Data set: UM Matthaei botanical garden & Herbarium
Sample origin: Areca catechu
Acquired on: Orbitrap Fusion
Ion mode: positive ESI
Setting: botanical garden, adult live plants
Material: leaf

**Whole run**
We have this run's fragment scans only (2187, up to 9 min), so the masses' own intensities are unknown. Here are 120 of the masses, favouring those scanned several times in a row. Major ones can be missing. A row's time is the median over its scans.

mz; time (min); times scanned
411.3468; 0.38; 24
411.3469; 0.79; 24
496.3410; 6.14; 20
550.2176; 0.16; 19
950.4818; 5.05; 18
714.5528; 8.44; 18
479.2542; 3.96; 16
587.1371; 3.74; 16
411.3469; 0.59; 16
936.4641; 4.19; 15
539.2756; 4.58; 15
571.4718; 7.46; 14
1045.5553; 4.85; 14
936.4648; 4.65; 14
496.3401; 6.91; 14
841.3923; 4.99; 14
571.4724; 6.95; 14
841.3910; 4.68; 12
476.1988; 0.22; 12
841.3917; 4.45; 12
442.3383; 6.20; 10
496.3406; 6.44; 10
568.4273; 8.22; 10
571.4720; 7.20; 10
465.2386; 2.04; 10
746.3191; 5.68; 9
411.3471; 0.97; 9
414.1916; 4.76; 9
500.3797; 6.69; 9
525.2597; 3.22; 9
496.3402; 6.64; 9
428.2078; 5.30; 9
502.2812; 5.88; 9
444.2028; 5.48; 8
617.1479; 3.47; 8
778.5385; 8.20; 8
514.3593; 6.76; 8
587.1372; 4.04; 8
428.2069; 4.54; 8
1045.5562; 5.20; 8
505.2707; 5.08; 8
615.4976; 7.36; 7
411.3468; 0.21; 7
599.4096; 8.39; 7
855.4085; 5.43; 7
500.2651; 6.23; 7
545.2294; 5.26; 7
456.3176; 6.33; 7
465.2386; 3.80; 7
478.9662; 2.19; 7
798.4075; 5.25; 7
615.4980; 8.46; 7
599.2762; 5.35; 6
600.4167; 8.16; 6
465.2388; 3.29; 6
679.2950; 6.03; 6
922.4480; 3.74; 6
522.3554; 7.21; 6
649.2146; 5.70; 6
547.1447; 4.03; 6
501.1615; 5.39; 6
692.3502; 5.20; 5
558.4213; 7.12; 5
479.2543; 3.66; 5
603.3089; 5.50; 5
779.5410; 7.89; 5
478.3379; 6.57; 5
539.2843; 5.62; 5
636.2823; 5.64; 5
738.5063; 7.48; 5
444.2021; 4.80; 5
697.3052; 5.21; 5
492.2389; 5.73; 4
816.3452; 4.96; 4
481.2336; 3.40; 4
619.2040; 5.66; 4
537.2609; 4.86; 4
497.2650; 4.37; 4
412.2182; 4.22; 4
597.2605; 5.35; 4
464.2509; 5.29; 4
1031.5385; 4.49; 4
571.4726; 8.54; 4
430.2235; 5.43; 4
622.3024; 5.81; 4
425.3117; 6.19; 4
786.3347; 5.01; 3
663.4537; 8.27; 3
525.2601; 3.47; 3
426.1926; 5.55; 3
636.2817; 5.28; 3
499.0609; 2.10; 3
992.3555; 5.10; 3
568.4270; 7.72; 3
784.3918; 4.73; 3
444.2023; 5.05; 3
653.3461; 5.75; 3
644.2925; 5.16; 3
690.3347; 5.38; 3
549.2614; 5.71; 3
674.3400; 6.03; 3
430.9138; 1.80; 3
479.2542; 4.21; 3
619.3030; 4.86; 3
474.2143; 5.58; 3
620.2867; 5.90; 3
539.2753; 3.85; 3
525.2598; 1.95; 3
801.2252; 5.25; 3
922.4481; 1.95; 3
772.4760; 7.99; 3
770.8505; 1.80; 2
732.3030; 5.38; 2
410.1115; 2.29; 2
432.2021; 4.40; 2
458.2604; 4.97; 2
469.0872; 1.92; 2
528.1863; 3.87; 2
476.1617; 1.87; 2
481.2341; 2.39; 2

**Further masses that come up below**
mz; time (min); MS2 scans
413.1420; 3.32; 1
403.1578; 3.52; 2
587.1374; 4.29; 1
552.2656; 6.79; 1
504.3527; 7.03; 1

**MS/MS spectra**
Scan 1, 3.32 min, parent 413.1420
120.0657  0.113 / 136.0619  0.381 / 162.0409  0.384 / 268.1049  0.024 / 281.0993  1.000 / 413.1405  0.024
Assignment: C15H20N6O8, seen as [M+H]+. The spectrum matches N6-Threonylcarbamoyladenosine, CC(O)C(NC(=O)Nc1ncnc2c1ncn2C1OC(CO)C(O)C1O)C(=O)O (MSI level 2). Belongs to Purine nucleosides.
Assigned peaks: m/z 120.0657 C4H10NO3+ (*NC(C(=O)O)C(C)O); m/z 136.0619 C5H6N5+ protonated adenine; m/z 268.1049 C10H14N5O4+ (*Nc1ncnc2c1ncn2C1OC(CO)C(O)C1O); m/z 281.0993 C10H13N6O4+ (*n1cnc2c(NC(=O)NC(C(=O)O)C(C)O)ncnc21); m/z 413.1405 C15H21N6O8+ precursor

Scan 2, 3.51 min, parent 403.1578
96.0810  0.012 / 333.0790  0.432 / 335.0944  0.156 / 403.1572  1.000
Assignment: Tentatively C=CC(C)(C)OC1OC(COC2OCC(O)(CO)C2O)C(O)C(O)C1O or a related isomer (C16H28O10, [M+Na]+). Confidence 0.60.
Assigned peaks: m/z 333.0790 C11H18NaO10+; m/z 335.0944 C11H20NaO10+; m/z 403.1572 C16H28NaO10+ precursor
Structure candidates for C16H28O10 [M+Na]+, most likely first: 0.13 C=CC(C)(C)OC1OC(COC2OCC(O)(CO)C2O)C(O)C(O)C1O; 0.07 Prenyl apiosyl-(1->6)-glucoside, CC(C)=CCOC1OC(COC2OCC(O)(CO)C2O)C(O)C(O)C1O; 0.05 Pentose-Hexose + C5H9, CC(C)=CCOC1OC(COC2OCC(O)C(O)C2O)C(O)C(O)C1O; 0.75 something else

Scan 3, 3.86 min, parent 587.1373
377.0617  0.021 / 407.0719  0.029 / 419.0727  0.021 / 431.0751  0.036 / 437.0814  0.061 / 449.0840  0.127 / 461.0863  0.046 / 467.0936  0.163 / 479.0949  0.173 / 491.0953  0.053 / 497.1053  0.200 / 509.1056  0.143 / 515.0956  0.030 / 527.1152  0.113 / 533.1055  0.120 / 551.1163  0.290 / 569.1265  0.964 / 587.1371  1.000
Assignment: C26H28O14, [M+Na]+: Schaftoside or an isomer (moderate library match). c1(=O)cc(-c2ccc(O)cc2)oc2c(C3OCC(O)C(O)C3O)c(O)c(C3OC(CO)C(O)C(O)C3O)c(O)c12 Alternative with the same formula: Isoschaftoside (O=c1cc(-c2ccc(O)cc2)oc2c(C3OC(CO)C(O)C(O)C3O)c(O)c(C3OCC(O)C(O)C3O)c(O)c12). Belongs to Flavonoids.
Assigned peaks: m/z 449.0840 C22H18NaO9+; m/z 479.0949 C23H20NaO10+; m/z 497.1053 C23H22NaO11+; m/z 509.1056 C24H22NaO11+; m/z 527.1152 C24H24NaO12+; m/z 569.1265 C26H26NaO13+; m/z 587.1371 C26H28NaO14+ precursor

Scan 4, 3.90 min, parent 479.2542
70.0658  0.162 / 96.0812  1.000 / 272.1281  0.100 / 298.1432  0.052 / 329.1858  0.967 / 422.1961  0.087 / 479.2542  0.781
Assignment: Likely formula C28H34N2O5 ([M+H]+, ion C28H35N2O5+). Confidence 0.80.
Assigned peaks: m/z 70.0658 C4H8N+; m/z 96.0812 C6H10N+; m/z 272.1281 C16H18NO3+; m/z 298.1432 C18H20NO3+; m/z 329.1858 C19H25N2O3+; m/z 422.1961 C25H28NO5+; m/z 479.2542 C28H35N2O5+ precursor

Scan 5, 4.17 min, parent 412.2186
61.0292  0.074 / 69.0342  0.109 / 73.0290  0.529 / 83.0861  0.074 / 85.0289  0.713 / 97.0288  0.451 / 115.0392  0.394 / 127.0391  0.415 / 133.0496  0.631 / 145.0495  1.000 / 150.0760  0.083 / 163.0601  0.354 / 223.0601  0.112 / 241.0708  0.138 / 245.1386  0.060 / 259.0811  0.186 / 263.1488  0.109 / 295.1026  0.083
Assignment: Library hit: 3-Hexenylvicianoside; C17H30O10; [M+NH4]+; CCC=CCCOC1OC(COC2OCC(O)C(O)C2O)C(O)C(O)C1O. No standard was run, so an isomer is possible. Belongs to Lipids and lipid-like molecules > Fatty Acyls.
Assigned peaks: m/z 61.0292 C2H5O2+; m/z 69.0342 C4H5O+; m/z 73.0290 C3H5O2+; m/z 83.0861 C6H11+; m/z 85.0289 C4H5O2+; m/z 97.0288 C5H5O2+; m/z 115.0392 C5H7O3+; m/z 127.0391 C6H7O3+; m/z 133.0496 C5H9O4+; m/z 145.0495 C6H9O4+; m/z 150.0760 C5H12NO4+; m/z 163.0601 C6H11O5+; m/z 223.0601 C11H11O5+; m/z 245.1386 C12H21O5+; m/z 263.1488 C12H23O6+; m/z 295.1026 C11H19O9+

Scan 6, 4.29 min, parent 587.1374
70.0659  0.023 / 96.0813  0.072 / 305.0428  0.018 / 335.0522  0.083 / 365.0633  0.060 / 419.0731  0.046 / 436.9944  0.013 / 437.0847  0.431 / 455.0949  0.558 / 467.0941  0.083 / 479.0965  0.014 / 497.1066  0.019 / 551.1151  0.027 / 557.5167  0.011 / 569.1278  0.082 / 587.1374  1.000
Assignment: Likely Isovitexin 2''-O-arabinoside, O=c1cc(-c2ccc(O)cc2)oc2cc(O)c(C3OC(CO)C(O)C(O)C3OC3OCC(O)C(O)C3O)c(O)c12 or a close isomer (C26H28O14, [M+Na]+). Confidence 0.83.
Assigned peaks: m/z 335.0522 C17H12NaO6+; m/z 365.0633 C18H14NaO7+; m/z 419.0731 C21H16NaO8+; m/z 437.0847 C21H18NaO9+; m/z 455.0949 C21H20NaO10+; m/z 467.0941 C22H20NaO10+; m/z 569.1278 C26H26NaO13+; m/z 587.1374 C26H28NaO14+ precursor
Structure candidates for C26H28O14 [M+Na]+, most likely first: 0.06 Isovitexin 2''-O-arabinoside, O=c1cc(-c2ccc(O)cc2)oc2cc(O)c(C3OC(CO)C(O)C(O)C3OC3OCC(O)C(O)C3O)c(O)c12; 0.05 O=c1cc(-c2ccc(O)cc2)oc2c(C3OC(CO)C(O)C(O)C3OC3OC(CO)C(O)C3O)c(O)cc(O)c12; 0.89 something else

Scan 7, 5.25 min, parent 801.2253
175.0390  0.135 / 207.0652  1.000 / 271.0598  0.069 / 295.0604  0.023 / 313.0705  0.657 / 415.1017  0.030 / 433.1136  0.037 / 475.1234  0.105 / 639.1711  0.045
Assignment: Tentatively 6'''-O-Sinapoylsaponarin, COc1cc(C=CC(=O)OCC2OC(Oc3cc4oc(-c5ccc(O)cc5)cc(=O)c4c(O)c3C3OC(CO)C(O)C(O)C3O)C(O)C(O)C2O)cc(OC)c1O or a related isomer (C38H40O19, [M+H]+). Confidence 0.52. Likely class: Flavonoids.
Assigned peaks: m/z 175.0390 C10H7O3+; m/z 207.0652 C11H11O4+; m/z 271.0598 C15H11O5+; m/z 313.0705 C17H13O6+; m/z 475.1234 C23H23O11+; m/z 639.1711 C32H31O14+
Structure candidates for C38H40O19 [M+H]+, most likely first: 0.10 6'''-O-Sinapoylsaponarin, COc1cc(C=CC(=O)OCC2OC(Oc3cc4oc(-c5ccc(O)cc5)cc(=O)c4c(O)c3C3OC(CO)C(O)C(O)C3O)C(O)C(O)C2O)cc(OC)c1O; 0.07 2''-O-(6-sinapoylglucosyl)isovitexin, COc1cc(C=CC(=O)OCC2OC(OC3C(c4c(O)cc5oc(-c6ccc(O)cc6)cc(=O)c5c4O)OC(CO)C(O)C3O)C(O)C(O)C2O)cc(OC)c1O; 0.83 something else

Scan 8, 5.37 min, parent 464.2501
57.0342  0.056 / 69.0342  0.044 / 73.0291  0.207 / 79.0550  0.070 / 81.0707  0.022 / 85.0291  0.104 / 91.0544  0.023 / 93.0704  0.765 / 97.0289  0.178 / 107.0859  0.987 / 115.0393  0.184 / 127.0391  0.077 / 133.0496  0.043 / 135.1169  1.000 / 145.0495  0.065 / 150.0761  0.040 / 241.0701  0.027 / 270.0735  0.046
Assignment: [M+NH4]+ of C21H34O10; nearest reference CC1(C)C2CC=C(COC3OC(COC4OCC(O)(CO)C4O)C(O)C(O)C3O)C1C2, or a close isomer. The isomer [(1S,5R)-6,6-Dimethylbicyclo[3.1.1]hept-2-en-2-yl]methyl 6-O-alpha-L-arabinopyranosyl-beta-D-glucopyranoside (CC1(C)C2CC=C(COC3OC(COC4OCC(O)C(O)C4O)C(O)C(O)C3O)C1C2) fits about as well. (Lipids and lipid-like molecules > Prenol lipids).
Assigned peaks: m/z 57.0342 C3H5O+; m/z 69.0342 C4H5O+; m/z 73.0291 C3H5O2+; m/z 79.0550 C6H7+; m/z 81.0707 C6H9+; m/z 85.0291 C4H5O2+; m/z 91.0544 C7H7+; m/z 93.0704 C7H9+; m/z 97.0289 C5H5O2+; m/z 107.0859 C8H11+; m/z 115.0393 C5H7O3+; m/z 127.0391 C6H7O3+; m/z 133.0496 C5H9O4+; m/z 135.1169 C10H15+; m/z 145.0495 C6H9O4+; m/z 150.0761 C5H12NO4+

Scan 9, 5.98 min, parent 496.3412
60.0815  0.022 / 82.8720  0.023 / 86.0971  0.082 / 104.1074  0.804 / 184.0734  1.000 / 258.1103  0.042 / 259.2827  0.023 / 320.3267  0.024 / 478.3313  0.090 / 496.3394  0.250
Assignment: Level 3: LPC 16:0 | C24H50NO7P | [M+H]+. Branching and the place of the chain on the backbone are not determined.
Assigned peaks: m/z 86.0971 C5H12N+; m/z 104.1074 C5H14NO+; m/z 184.0734 C5H15NO4P+; m/z 258.1103 C8H21NO6P+; m/z 478.3313 C24H49NO6P+; m/z 496.3394 C24H51NO7P+ precursor

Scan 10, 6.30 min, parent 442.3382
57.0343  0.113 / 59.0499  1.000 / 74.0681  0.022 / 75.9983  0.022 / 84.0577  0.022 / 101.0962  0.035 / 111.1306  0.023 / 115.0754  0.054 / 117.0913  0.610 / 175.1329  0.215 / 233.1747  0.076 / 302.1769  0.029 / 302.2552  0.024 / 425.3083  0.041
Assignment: Likely PPG (7), CC(O)COC(C)COC(C)COC(C)COC(C)COC(C)COC(C)CO (C21H44O8, [M+NH4]+). Confidence 0.86. Likely class: Organooxygen compounds.
Assigned peaks: m/z 57.0343 C3H5O+; m/z 59.0499 C3H7O+; m/z 115.0754 C6H11O2+; m/z 117.0913 C6H13O2+; m/z 175.1329 C9H19O3+; m/z 233.1747 C12H25O4+
Structure candidates for C21H44O8 [M+NH4]+, most likely first: 0.86 PPG (7), CC(O)COC(C)COC(C)COC(C)COC(C)COC(C)COC(C)CO; 0.03 CC(O)COCC(C)OCC(C)OCC(C)OCC(C)OCC(C)OCC(C)O; 0.11 something else

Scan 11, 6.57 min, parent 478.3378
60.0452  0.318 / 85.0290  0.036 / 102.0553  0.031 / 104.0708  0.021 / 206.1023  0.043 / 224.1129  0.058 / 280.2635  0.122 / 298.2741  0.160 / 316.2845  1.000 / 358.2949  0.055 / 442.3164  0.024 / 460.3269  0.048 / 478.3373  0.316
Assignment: A weak lead: HexCer 18:0;O2, C24H47NO8, [M+H]+. Confidence 0.62.
Assigned peaks: m/z 60.0452 C2H6NO+; m/z 206.1023 C8H16NO5+; m/z 224.1129 C8H18NO6+; m/z 280.2635 C18H34NO+; m/z 298.2741 C18H36NO2+; m/z 316.2845 C18H38NO3+; m/z 358.2949 C20H40NO4+; m/z 460.3269 C24H46NO7+; m/z 478.3373 C24H48NO8+ precursor

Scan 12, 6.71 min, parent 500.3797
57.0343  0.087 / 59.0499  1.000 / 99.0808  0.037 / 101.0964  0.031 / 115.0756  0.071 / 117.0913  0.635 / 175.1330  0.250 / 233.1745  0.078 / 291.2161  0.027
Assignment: Likely PPG (8), CC(O)COC(C)COC(C)COC(C)COC(C)COC(C)COC(C)COC(C)CO (C24H50O9, [M+NH4]+). Confidence 0.72. Likely class: Organooxygen compounds.
Assigned peaks: m/z 57.0343 C3H5O+; m/z 59.0499 C3H7O+; m/z 115.0756 C6H11O2+; m/z 117.0913 C6H13O2+; m/z 175.1330 C9H19O3+; m/z 233.1745 C12H25O4+
Structure candidates for C24H50O9 [M+NH4]+, most likely first: 0.72 PPG (8), CC(O)COC(C)COC(C)COC(C)COC(C)COC(C)COC(C)COC(C)CO; 0.06 CC(O)COC(C)COC(C)COC(C)COCC(C)OCC(C)OCC(C)OCC(C)O; 0.22 something else

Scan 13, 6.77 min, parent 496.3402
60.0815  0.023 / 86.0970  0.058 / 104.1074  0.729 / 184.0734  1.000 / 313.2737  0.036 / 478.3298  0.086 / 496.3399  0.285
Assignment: Level 3: LPC 16:0 | C24H50NO7P | [M+H]+.
Assigned peaks: m/z 86.0970 C5H12N+; m/z 104.1074 C5H14NO+; m/z 184.0734 C5H15NO4P+; m/z 478.3298 C24H49NO6P+; m/z 496.3399 C24H51NO7P+ precursor

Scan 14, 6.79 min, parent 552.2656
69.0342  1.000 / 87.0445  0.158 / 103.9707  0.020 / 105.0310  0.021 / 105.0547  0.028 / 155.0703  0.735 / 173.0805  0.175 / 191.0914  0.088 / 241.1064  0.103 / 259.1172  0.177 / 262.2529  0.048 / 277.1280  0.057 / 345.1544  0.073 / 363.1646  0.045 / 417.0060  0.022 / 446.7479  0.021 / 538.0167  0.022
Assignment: Likely CC(O)CC(=O)OC(C)CC(=O)OC(C)CC(=O)OC(C)CC(=O)OC(C)CC(=O)OC(C)CC(=O)O (C24H38O13, [M+NH4]+). Confidence 0.78. Likely class: Carboxylic acids and derivatives.
Assigned peaks: m/z 69.0342 C4H5O+; m/z 87.0445 C4H7O2+; m/z 155.0703 C8H11O3+; m/z 173.0805 C8H13O4+; m/z 191.0914 C8H15O5+; m/z 259.1172 C12H19O6+; m/z 262.2529 C18H32N+; m/z 277.1280 C12H21O7+; m/z 345.1544 C16H25O8+; m/z 363.1646 C16H27O9+
Structure candidates for C24H38O13 [M+NH4]+, most likely first: 0.78 CC(O)CC(=O)OC(C)CC(=O)OC(C)CC(=O)OC(C)CC(=O)OC(C)CC(=O)OC(C)CC(=O)O; 0.22 something else

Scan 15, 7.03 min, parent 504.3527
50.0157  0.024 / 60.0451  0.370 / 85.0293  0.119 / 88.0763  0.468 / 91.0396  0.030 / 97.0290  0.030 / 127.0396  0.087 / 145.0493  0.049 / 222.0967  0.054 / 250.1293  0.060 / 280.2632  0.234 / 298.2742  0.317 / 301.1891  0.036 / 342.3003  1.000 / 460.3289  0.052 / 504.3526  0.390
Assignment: A weak lead: HexCer 20:1;O2, C26H49NO8, [M+H]+. A better scan would help confirm this. Confidence 0.68.
Assigned peaks: m/z 60.0451 C2H6NO+; m/z 85.0293 C4H5O2+; m/z 88.0763 C4H10NO+; m/z 127.0396 C6H7O3+; m/z 145.0493 C6H9O4+; m/z 222.0967 C8H16NO6+; m/z 250.1293 C10H20NO6+; m/z 280.2632 C18H34NO+; m/z 298.2742 C18H36NO2+; m/z 342.3003 C20H40NO3+; m/z 460.3289 C24H46NO7+; m/z 504.3526 C26H50NO8+ precursor

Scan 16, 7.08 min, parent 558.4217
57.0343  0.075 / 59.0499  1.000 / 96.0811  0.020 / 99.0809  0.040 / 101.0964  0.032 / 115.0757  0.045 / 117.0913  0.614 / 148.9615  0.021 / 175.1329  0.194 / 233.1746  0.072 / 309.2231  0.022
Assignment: Best structure, with high confidence: PPG (9), CC(O)COC(C)COC(C)COC(C)COC(C)COC(C)COC(C)COC(C)COC(C)CO (C27H56O10, [M+NH4]+). Confidence 0.97. Likely class: Organooxygen compounds.
Assigned peaks: m/z 57.0343 C3H5O+; m/z 59.0499 C3H7O+; m/z 99.0809 C6H11O+; m/z 115.0757 C6H11O2+; m/z 117.0913 C6H13O2+; m/z 175.1329 C9H19O3+; m/z 233.1746 C12H25O4+
Structure candidates for C27H56O10 [M+NH4]+, most likely first: 0.97 PPG (9), CC(O)COC(C)COC(C)COC(C)COC(C)COC(C)COC(C)COC(C)COC(C)CO; 0.03 something else

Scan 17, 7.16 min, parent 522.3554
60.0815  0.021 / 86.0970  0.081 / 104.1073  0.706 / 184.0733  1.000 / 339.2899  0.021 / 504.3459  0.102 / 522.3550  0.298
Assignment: [M+H]+ of LPC 18:1, C26H52NO7P (rule-based lipid annotation).
Assigned peaks: m/z 86.0970 C5H12N+; m/z 104.1073 C5H14NO+; m/z 184.0733 C5H15NO4P+; m/z 504.3459 C26H51NO6P+; m/z 522.3550 C26H53NO7P+ precursor

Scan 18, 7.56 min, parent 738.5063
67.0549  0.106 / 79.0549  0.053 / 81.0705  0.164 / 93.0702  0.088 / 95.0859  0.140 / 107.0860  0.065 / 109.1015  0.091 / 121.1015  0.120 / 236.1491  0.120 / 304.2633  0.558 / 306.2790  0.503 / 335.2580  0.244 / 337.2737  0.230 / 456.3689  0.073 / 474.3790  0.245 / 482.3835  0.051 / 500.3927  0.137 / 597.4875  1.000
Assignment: Level 3: PE 36:5 | C41H72NO8P | [M+H]+.
Assigned peaks: m/z 67.0549 C5H7+; m/z 79.0549 C6H7+; m/z 81.0705 C6H9+; m/z 93.0702 C7H9+; m/z 95.0859 C7H11+; m/z 107.0860 C8H11+; m/z 109.1015 C8H13+; m/z 121.1015 C9H13+; m/z 236.1491 C10H22NO5+; m/z 304.2633 C20H34NO+; m/z 306.2790 C20H36NO+; m/z 335.2580 C21H35O3+; m/z 337.2737 C21H37O3+; m/z 456.3689 C26H50NO5+; m/z 482.3835 C28H52NO5+; m/z 597.4875 C39H65O4+

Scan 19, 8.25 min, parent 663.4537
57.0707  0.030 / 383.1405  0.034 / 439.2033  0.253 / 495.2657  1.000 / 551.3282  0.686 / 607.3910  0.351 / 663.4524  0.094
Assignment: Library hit: Tris(2,4-di-tert-butylphenyl)phosphate; C42H63O4P; [M+H]+; CC(C)(C)c1ccc(OP(=O)(Oc2ccc(C(C)(C)C)cc2C(C)(C)C)Oc2ccc(C(C)(C)C)cc2C(C)(C)C)c(C(C)(C)C)c1. Belongs to Organic phosphoric acids and derivatives.
Assigned peaks: m/z 383.1405 C22H24O4P+; m/z 439.2033 C26H32O4P+; m/z 495.2657 C30H40O4P+; m/z 551.3282 C34H48O4P+; m/z 607.3910 C38H56O4P+; m/z 663.4524 C42H64O4P+ precursor

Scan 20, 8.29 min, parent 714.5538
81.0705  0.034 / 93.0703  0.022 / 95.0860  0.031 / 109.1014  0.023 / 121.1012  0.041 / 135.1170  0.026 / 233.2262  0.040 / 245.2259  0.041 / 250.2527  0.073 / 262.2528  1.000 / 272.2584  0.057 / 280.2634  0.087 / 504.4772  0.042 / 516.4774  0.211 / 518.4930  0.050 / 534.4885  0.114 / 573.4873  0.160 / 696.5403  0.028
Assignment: A weak lead: HexCer 34:2;O3, C40H75NO9, [M+H]+. Confidence 0.63.
Assigned peaks: m/z 121.1012 C9H13+; m/z 233.2262 C17H29+; m/z 245.2259 C18H29+; m/z 250.2527 C17H32N+; m/z 262.2528 C18H32N+; m/z 272.2584 C16H34NO2+; m/z 280.2634 C18H34NO+; m/z 504.4772 C33H62NO2+; m/z 516.4774 C34H62NO2+; m/z 518.4930 C34H64NO2+; m/z 534.4885 C34H64NO3+; m/z 573.4873 C37H65O4+

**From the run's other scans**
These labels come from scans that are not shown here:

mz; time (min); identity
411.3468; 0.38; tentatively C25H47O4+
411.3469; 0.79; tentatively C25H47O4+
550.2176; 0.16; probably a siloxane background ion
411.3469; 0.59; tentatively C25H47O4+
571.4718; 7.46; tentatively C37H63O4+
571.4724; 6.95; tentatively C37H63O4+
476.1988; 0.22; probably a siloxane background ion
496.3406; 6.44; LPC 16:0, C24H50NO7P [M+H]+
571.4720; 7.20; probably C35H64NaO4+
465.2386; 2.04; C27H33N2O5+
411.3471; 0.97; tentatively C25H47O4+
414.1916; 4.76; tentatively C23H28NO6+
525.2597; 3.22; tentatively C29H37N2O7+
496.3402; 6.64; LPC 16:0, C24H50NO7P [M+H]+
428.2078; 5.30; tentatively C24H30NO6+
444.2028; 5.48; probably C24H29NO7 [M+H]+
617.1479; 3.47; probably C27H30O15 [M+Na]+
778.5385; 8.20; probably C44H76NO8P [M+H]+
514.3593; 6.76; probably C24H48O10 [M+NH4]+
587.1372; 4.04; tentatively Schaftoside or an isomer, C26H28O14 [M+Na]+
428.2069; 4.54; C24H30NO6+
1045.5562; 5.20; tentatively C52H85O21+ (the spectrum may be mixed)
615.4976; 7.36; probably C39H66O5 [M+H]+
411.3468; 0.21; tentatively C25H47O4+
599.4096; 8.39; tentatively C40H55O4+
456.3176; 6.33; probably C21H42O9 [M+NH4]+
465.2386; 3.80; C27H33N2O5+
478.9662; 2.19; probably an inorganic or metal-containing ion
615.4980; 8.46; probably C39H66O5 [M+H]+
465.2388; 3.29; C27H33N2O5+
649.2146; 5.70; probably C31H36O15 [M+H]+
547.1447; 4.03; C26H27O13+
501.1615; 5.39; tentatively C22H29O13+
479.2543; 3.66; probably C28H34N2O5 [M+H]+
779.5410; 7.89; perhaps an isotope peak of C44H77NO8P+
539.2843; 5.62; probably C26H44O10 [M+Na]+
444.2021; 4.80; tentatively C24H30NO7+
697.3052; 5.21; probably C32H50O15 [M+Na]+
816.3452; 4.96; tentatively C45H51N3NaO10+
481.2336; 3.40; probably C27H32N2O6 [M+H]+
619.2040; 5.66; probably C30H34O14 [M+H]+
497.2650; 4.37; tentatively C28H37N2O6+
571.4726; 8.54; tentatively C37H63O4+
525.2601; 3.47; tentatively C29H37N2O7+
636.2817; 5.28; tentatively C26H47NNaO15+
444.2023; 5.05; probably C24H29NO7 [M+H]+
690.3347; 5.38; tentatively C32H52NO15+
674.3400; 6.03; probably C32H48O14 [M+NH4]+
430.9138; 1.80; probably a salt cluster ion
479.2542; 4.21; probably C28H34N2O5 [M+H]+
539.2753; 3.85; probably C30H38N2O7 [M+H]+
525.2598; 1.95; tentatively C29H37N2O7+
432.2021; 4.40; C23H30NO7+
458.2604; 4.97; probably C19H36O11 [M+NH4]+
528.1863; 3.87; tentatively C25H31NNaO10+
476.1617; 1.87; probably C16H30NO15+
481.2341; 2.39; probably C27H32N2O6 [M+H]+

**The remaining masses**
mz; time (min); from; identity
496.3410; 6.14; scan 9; LPC 16:0, C24H50NO7P [M+H]+
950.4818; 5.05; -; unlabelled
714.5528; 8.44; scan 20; tentatively HexCer 34:2;O3, C40H75NO9 [M+H]+
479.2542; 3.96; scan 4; probably C28H34N2O5 [M+H]+
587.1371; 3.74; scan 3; tentatively Schaftoside or an isomer, C26H28O14 [M+Na]+
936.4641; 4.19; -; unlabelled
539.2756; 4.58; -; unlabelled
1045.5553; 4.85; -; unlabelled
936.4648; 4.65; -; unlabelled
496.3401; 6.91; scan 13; LPC 16:0, C24H50NO7P [M+H]+
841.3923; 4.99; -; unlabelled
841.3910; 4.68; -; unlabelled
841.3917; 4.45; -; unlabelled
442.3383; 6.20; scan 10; likely PPG (7), C21H44O8 [M+NH4]+, usually a lab contaminant
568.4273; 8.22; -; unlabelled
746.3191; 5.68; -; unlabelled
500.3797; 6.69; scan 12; likely PPG (8), C24H50O9 [M+NH4]+, usually a lab contaminant
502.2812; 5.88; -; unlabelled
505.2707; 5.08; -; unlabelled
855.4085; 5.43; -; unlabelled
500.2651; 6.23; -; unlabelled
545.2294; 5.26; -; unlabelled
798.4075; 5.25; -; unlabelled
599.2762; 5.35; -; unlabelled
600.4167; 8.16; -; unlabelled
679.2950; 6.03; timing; probably [M+Na]+ of the molecule that gives 674.3400 (C32H48O14)
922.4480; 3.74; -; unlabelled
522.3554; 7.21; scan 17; LPC 18:1, C26H52NO7P [M+H]+
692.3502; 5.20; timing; probably [M+NH4]+ of the molecule that gives 697.3052 (C32H50O15)
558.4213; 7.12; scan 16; PPG (9), C27H56O10 [M+NH4]+, usually a lab contaminant
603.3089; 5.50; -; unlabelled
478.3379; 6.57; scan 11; tentatively HexCer 18:0;O2, C24H47NO8 [M+H]+
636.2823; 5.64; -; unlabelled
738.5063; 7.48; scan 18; PE 36:5, C41H72NO8P [M+H]+
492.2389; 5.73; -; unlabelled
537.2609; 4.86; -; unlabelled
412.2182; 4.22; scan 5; putatively 3-Hexenylvicianoside or an isomer, C17H30O10 [M+NH4]+
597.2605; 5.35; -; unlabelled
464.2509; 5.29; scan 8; tentatively CC1(C)C2CC=C(COC3OC(COC4OCC(O)(CO)C4O)C(O)C(O)C3O)C1C2 or an isomer, C21H34O10 [M+NH4]+
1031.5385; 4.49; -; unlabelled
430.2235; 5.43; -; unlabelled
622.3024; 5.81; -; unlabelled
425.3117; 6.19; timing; probably [M+H]+ of the molecule that gives 442.3383 (likely PPG (7)), usually a lab contaminant
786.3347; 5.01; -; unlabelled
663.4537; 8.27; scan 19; putatively Tris(2,4-di-tert-butylphenyl)phosphate, C42H63O4P [M+H]+, usually a lab contaminant
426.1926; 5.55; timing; probably [M+H-H2O]+ of the molecule that gives 444.2028 (C24H29NO7)
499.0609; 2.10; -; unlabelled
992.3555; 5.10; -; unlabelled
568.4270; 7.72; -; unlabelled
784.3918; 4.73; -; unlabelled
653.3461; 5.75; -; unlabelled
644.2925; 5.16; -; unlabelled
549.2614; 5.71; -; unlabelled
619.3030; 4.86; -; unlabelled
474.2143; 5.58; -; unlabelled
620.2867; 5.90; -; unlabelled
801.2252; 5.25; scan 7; tentatively 6'''-O-Sinapoylsaponarin or an isomer, C38H40O19 [M+H]+
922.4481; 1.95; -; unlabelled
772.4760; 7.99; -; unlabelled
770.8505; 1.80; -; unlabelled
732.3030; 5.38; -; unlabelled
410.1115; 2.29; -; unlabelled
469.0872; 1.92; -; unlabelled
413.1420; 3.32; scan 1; putatively N6-Threonylcarbamoyladenosine, C15H20N6O8 [M+H]+
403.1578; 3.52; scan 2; tentatively C=CC(C)(C)OC1OC(COC2OCC(O)(CO)C2O)C(O)C(O)C1O or an isomer, C16H28O10 [M+Na]+
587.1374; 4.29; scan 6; likely Isovitexin 2''-O-arabinoside or an isomer, C26H28O14 [M+Na]+
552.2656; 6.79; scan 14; likely CC(O)CC(=O)OC(C)CC(=O)OC(C)CC(=O)OC(C)CC(=O)OC(C)CC(=O)OC(C)CC(=O)O, C24H38O13 [M+NH4]+, usually a lab contaminant
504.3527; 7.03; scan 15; tentatively HexCer 20:1;O2, C26H49NO8 [M+H]+

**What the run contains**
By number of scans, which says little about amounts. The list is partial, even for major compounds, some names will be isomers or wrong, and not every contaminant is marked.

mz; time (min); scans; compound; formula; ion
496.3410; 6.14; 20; LPC 16:0; C24H50NO7P; [M+H]+
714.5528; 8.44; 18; tentatively HexCer 34:2;O3; C40H75NO9; [M+H]+
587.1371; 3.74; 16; tentatively Schaftoside or an isomer; C26H28O14; [M+Na]+
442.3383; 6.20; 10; likely PPG (7), usually a lab contaminant; C21H44O8; [M+NH4]+
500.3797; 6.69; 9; likely PPG (8), usually a lab contaminant; C24H50O9; [M+NH4]+
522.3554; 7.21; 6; LPC 18:1; C26H52NO7P; [M+H]+
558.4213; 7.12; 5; PPG (9), usually a lab contaminant; C27H56O10; [M+NH4]+
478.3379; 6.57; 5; tentatively HexCer 18:0;O2; C24H47NO8; [M+H]+
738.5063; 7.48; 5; PE 36:5; C41H72NO8P; [M+H]+
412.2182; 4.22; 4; putatively 3-Hexenylvicianoside or an isomer; C17H30O10; [M+NH4]+
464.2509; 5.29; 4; tentatively CC1(C)C2CC=C(COC3OC(COC4OCC(O)(CO)C4O)C(O)C(O)C3O)C1C2 or an isomer; C21H34O10; [M+NH4]+
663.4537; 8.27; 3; putatively Tris(2,4-di-tert-butylphenyl)phosphate, usually a lab contaminant; C42H63O4P; [M+H]+
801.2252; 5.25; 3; tentatively 6'''-O-Sinapoylsaponarin or an isomer; C38H40O19; [M+H]+
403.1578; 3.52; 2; tentatively C=CC(C)(C)OC1OC(COC2OCC(O)(CO)C2O)C(O)C(O)C1O or an isomer; C16H28O10; [M+Na]+
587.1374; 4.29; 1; likely Isovitexin 2''-O-arabinoside or an isomer; C26H28O14; [M+Na]+
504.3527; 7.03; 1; tentatively HexCer 20:1;O2; C26H49NO8; [M+H]+
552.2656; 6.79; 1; likely CC(O)CC(=O)OC(C)CC(=O)OC(C)CC(=O)OC(C)CC(=O)OC(C)CC(=O)OC(C)CC(=O)O, usually a lab contaminant; C24H38O13; [M+NH4]+
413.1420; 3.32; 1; putatively N6-Threonylcarbamoyladenosine; C15H20N6O8; [M+H]+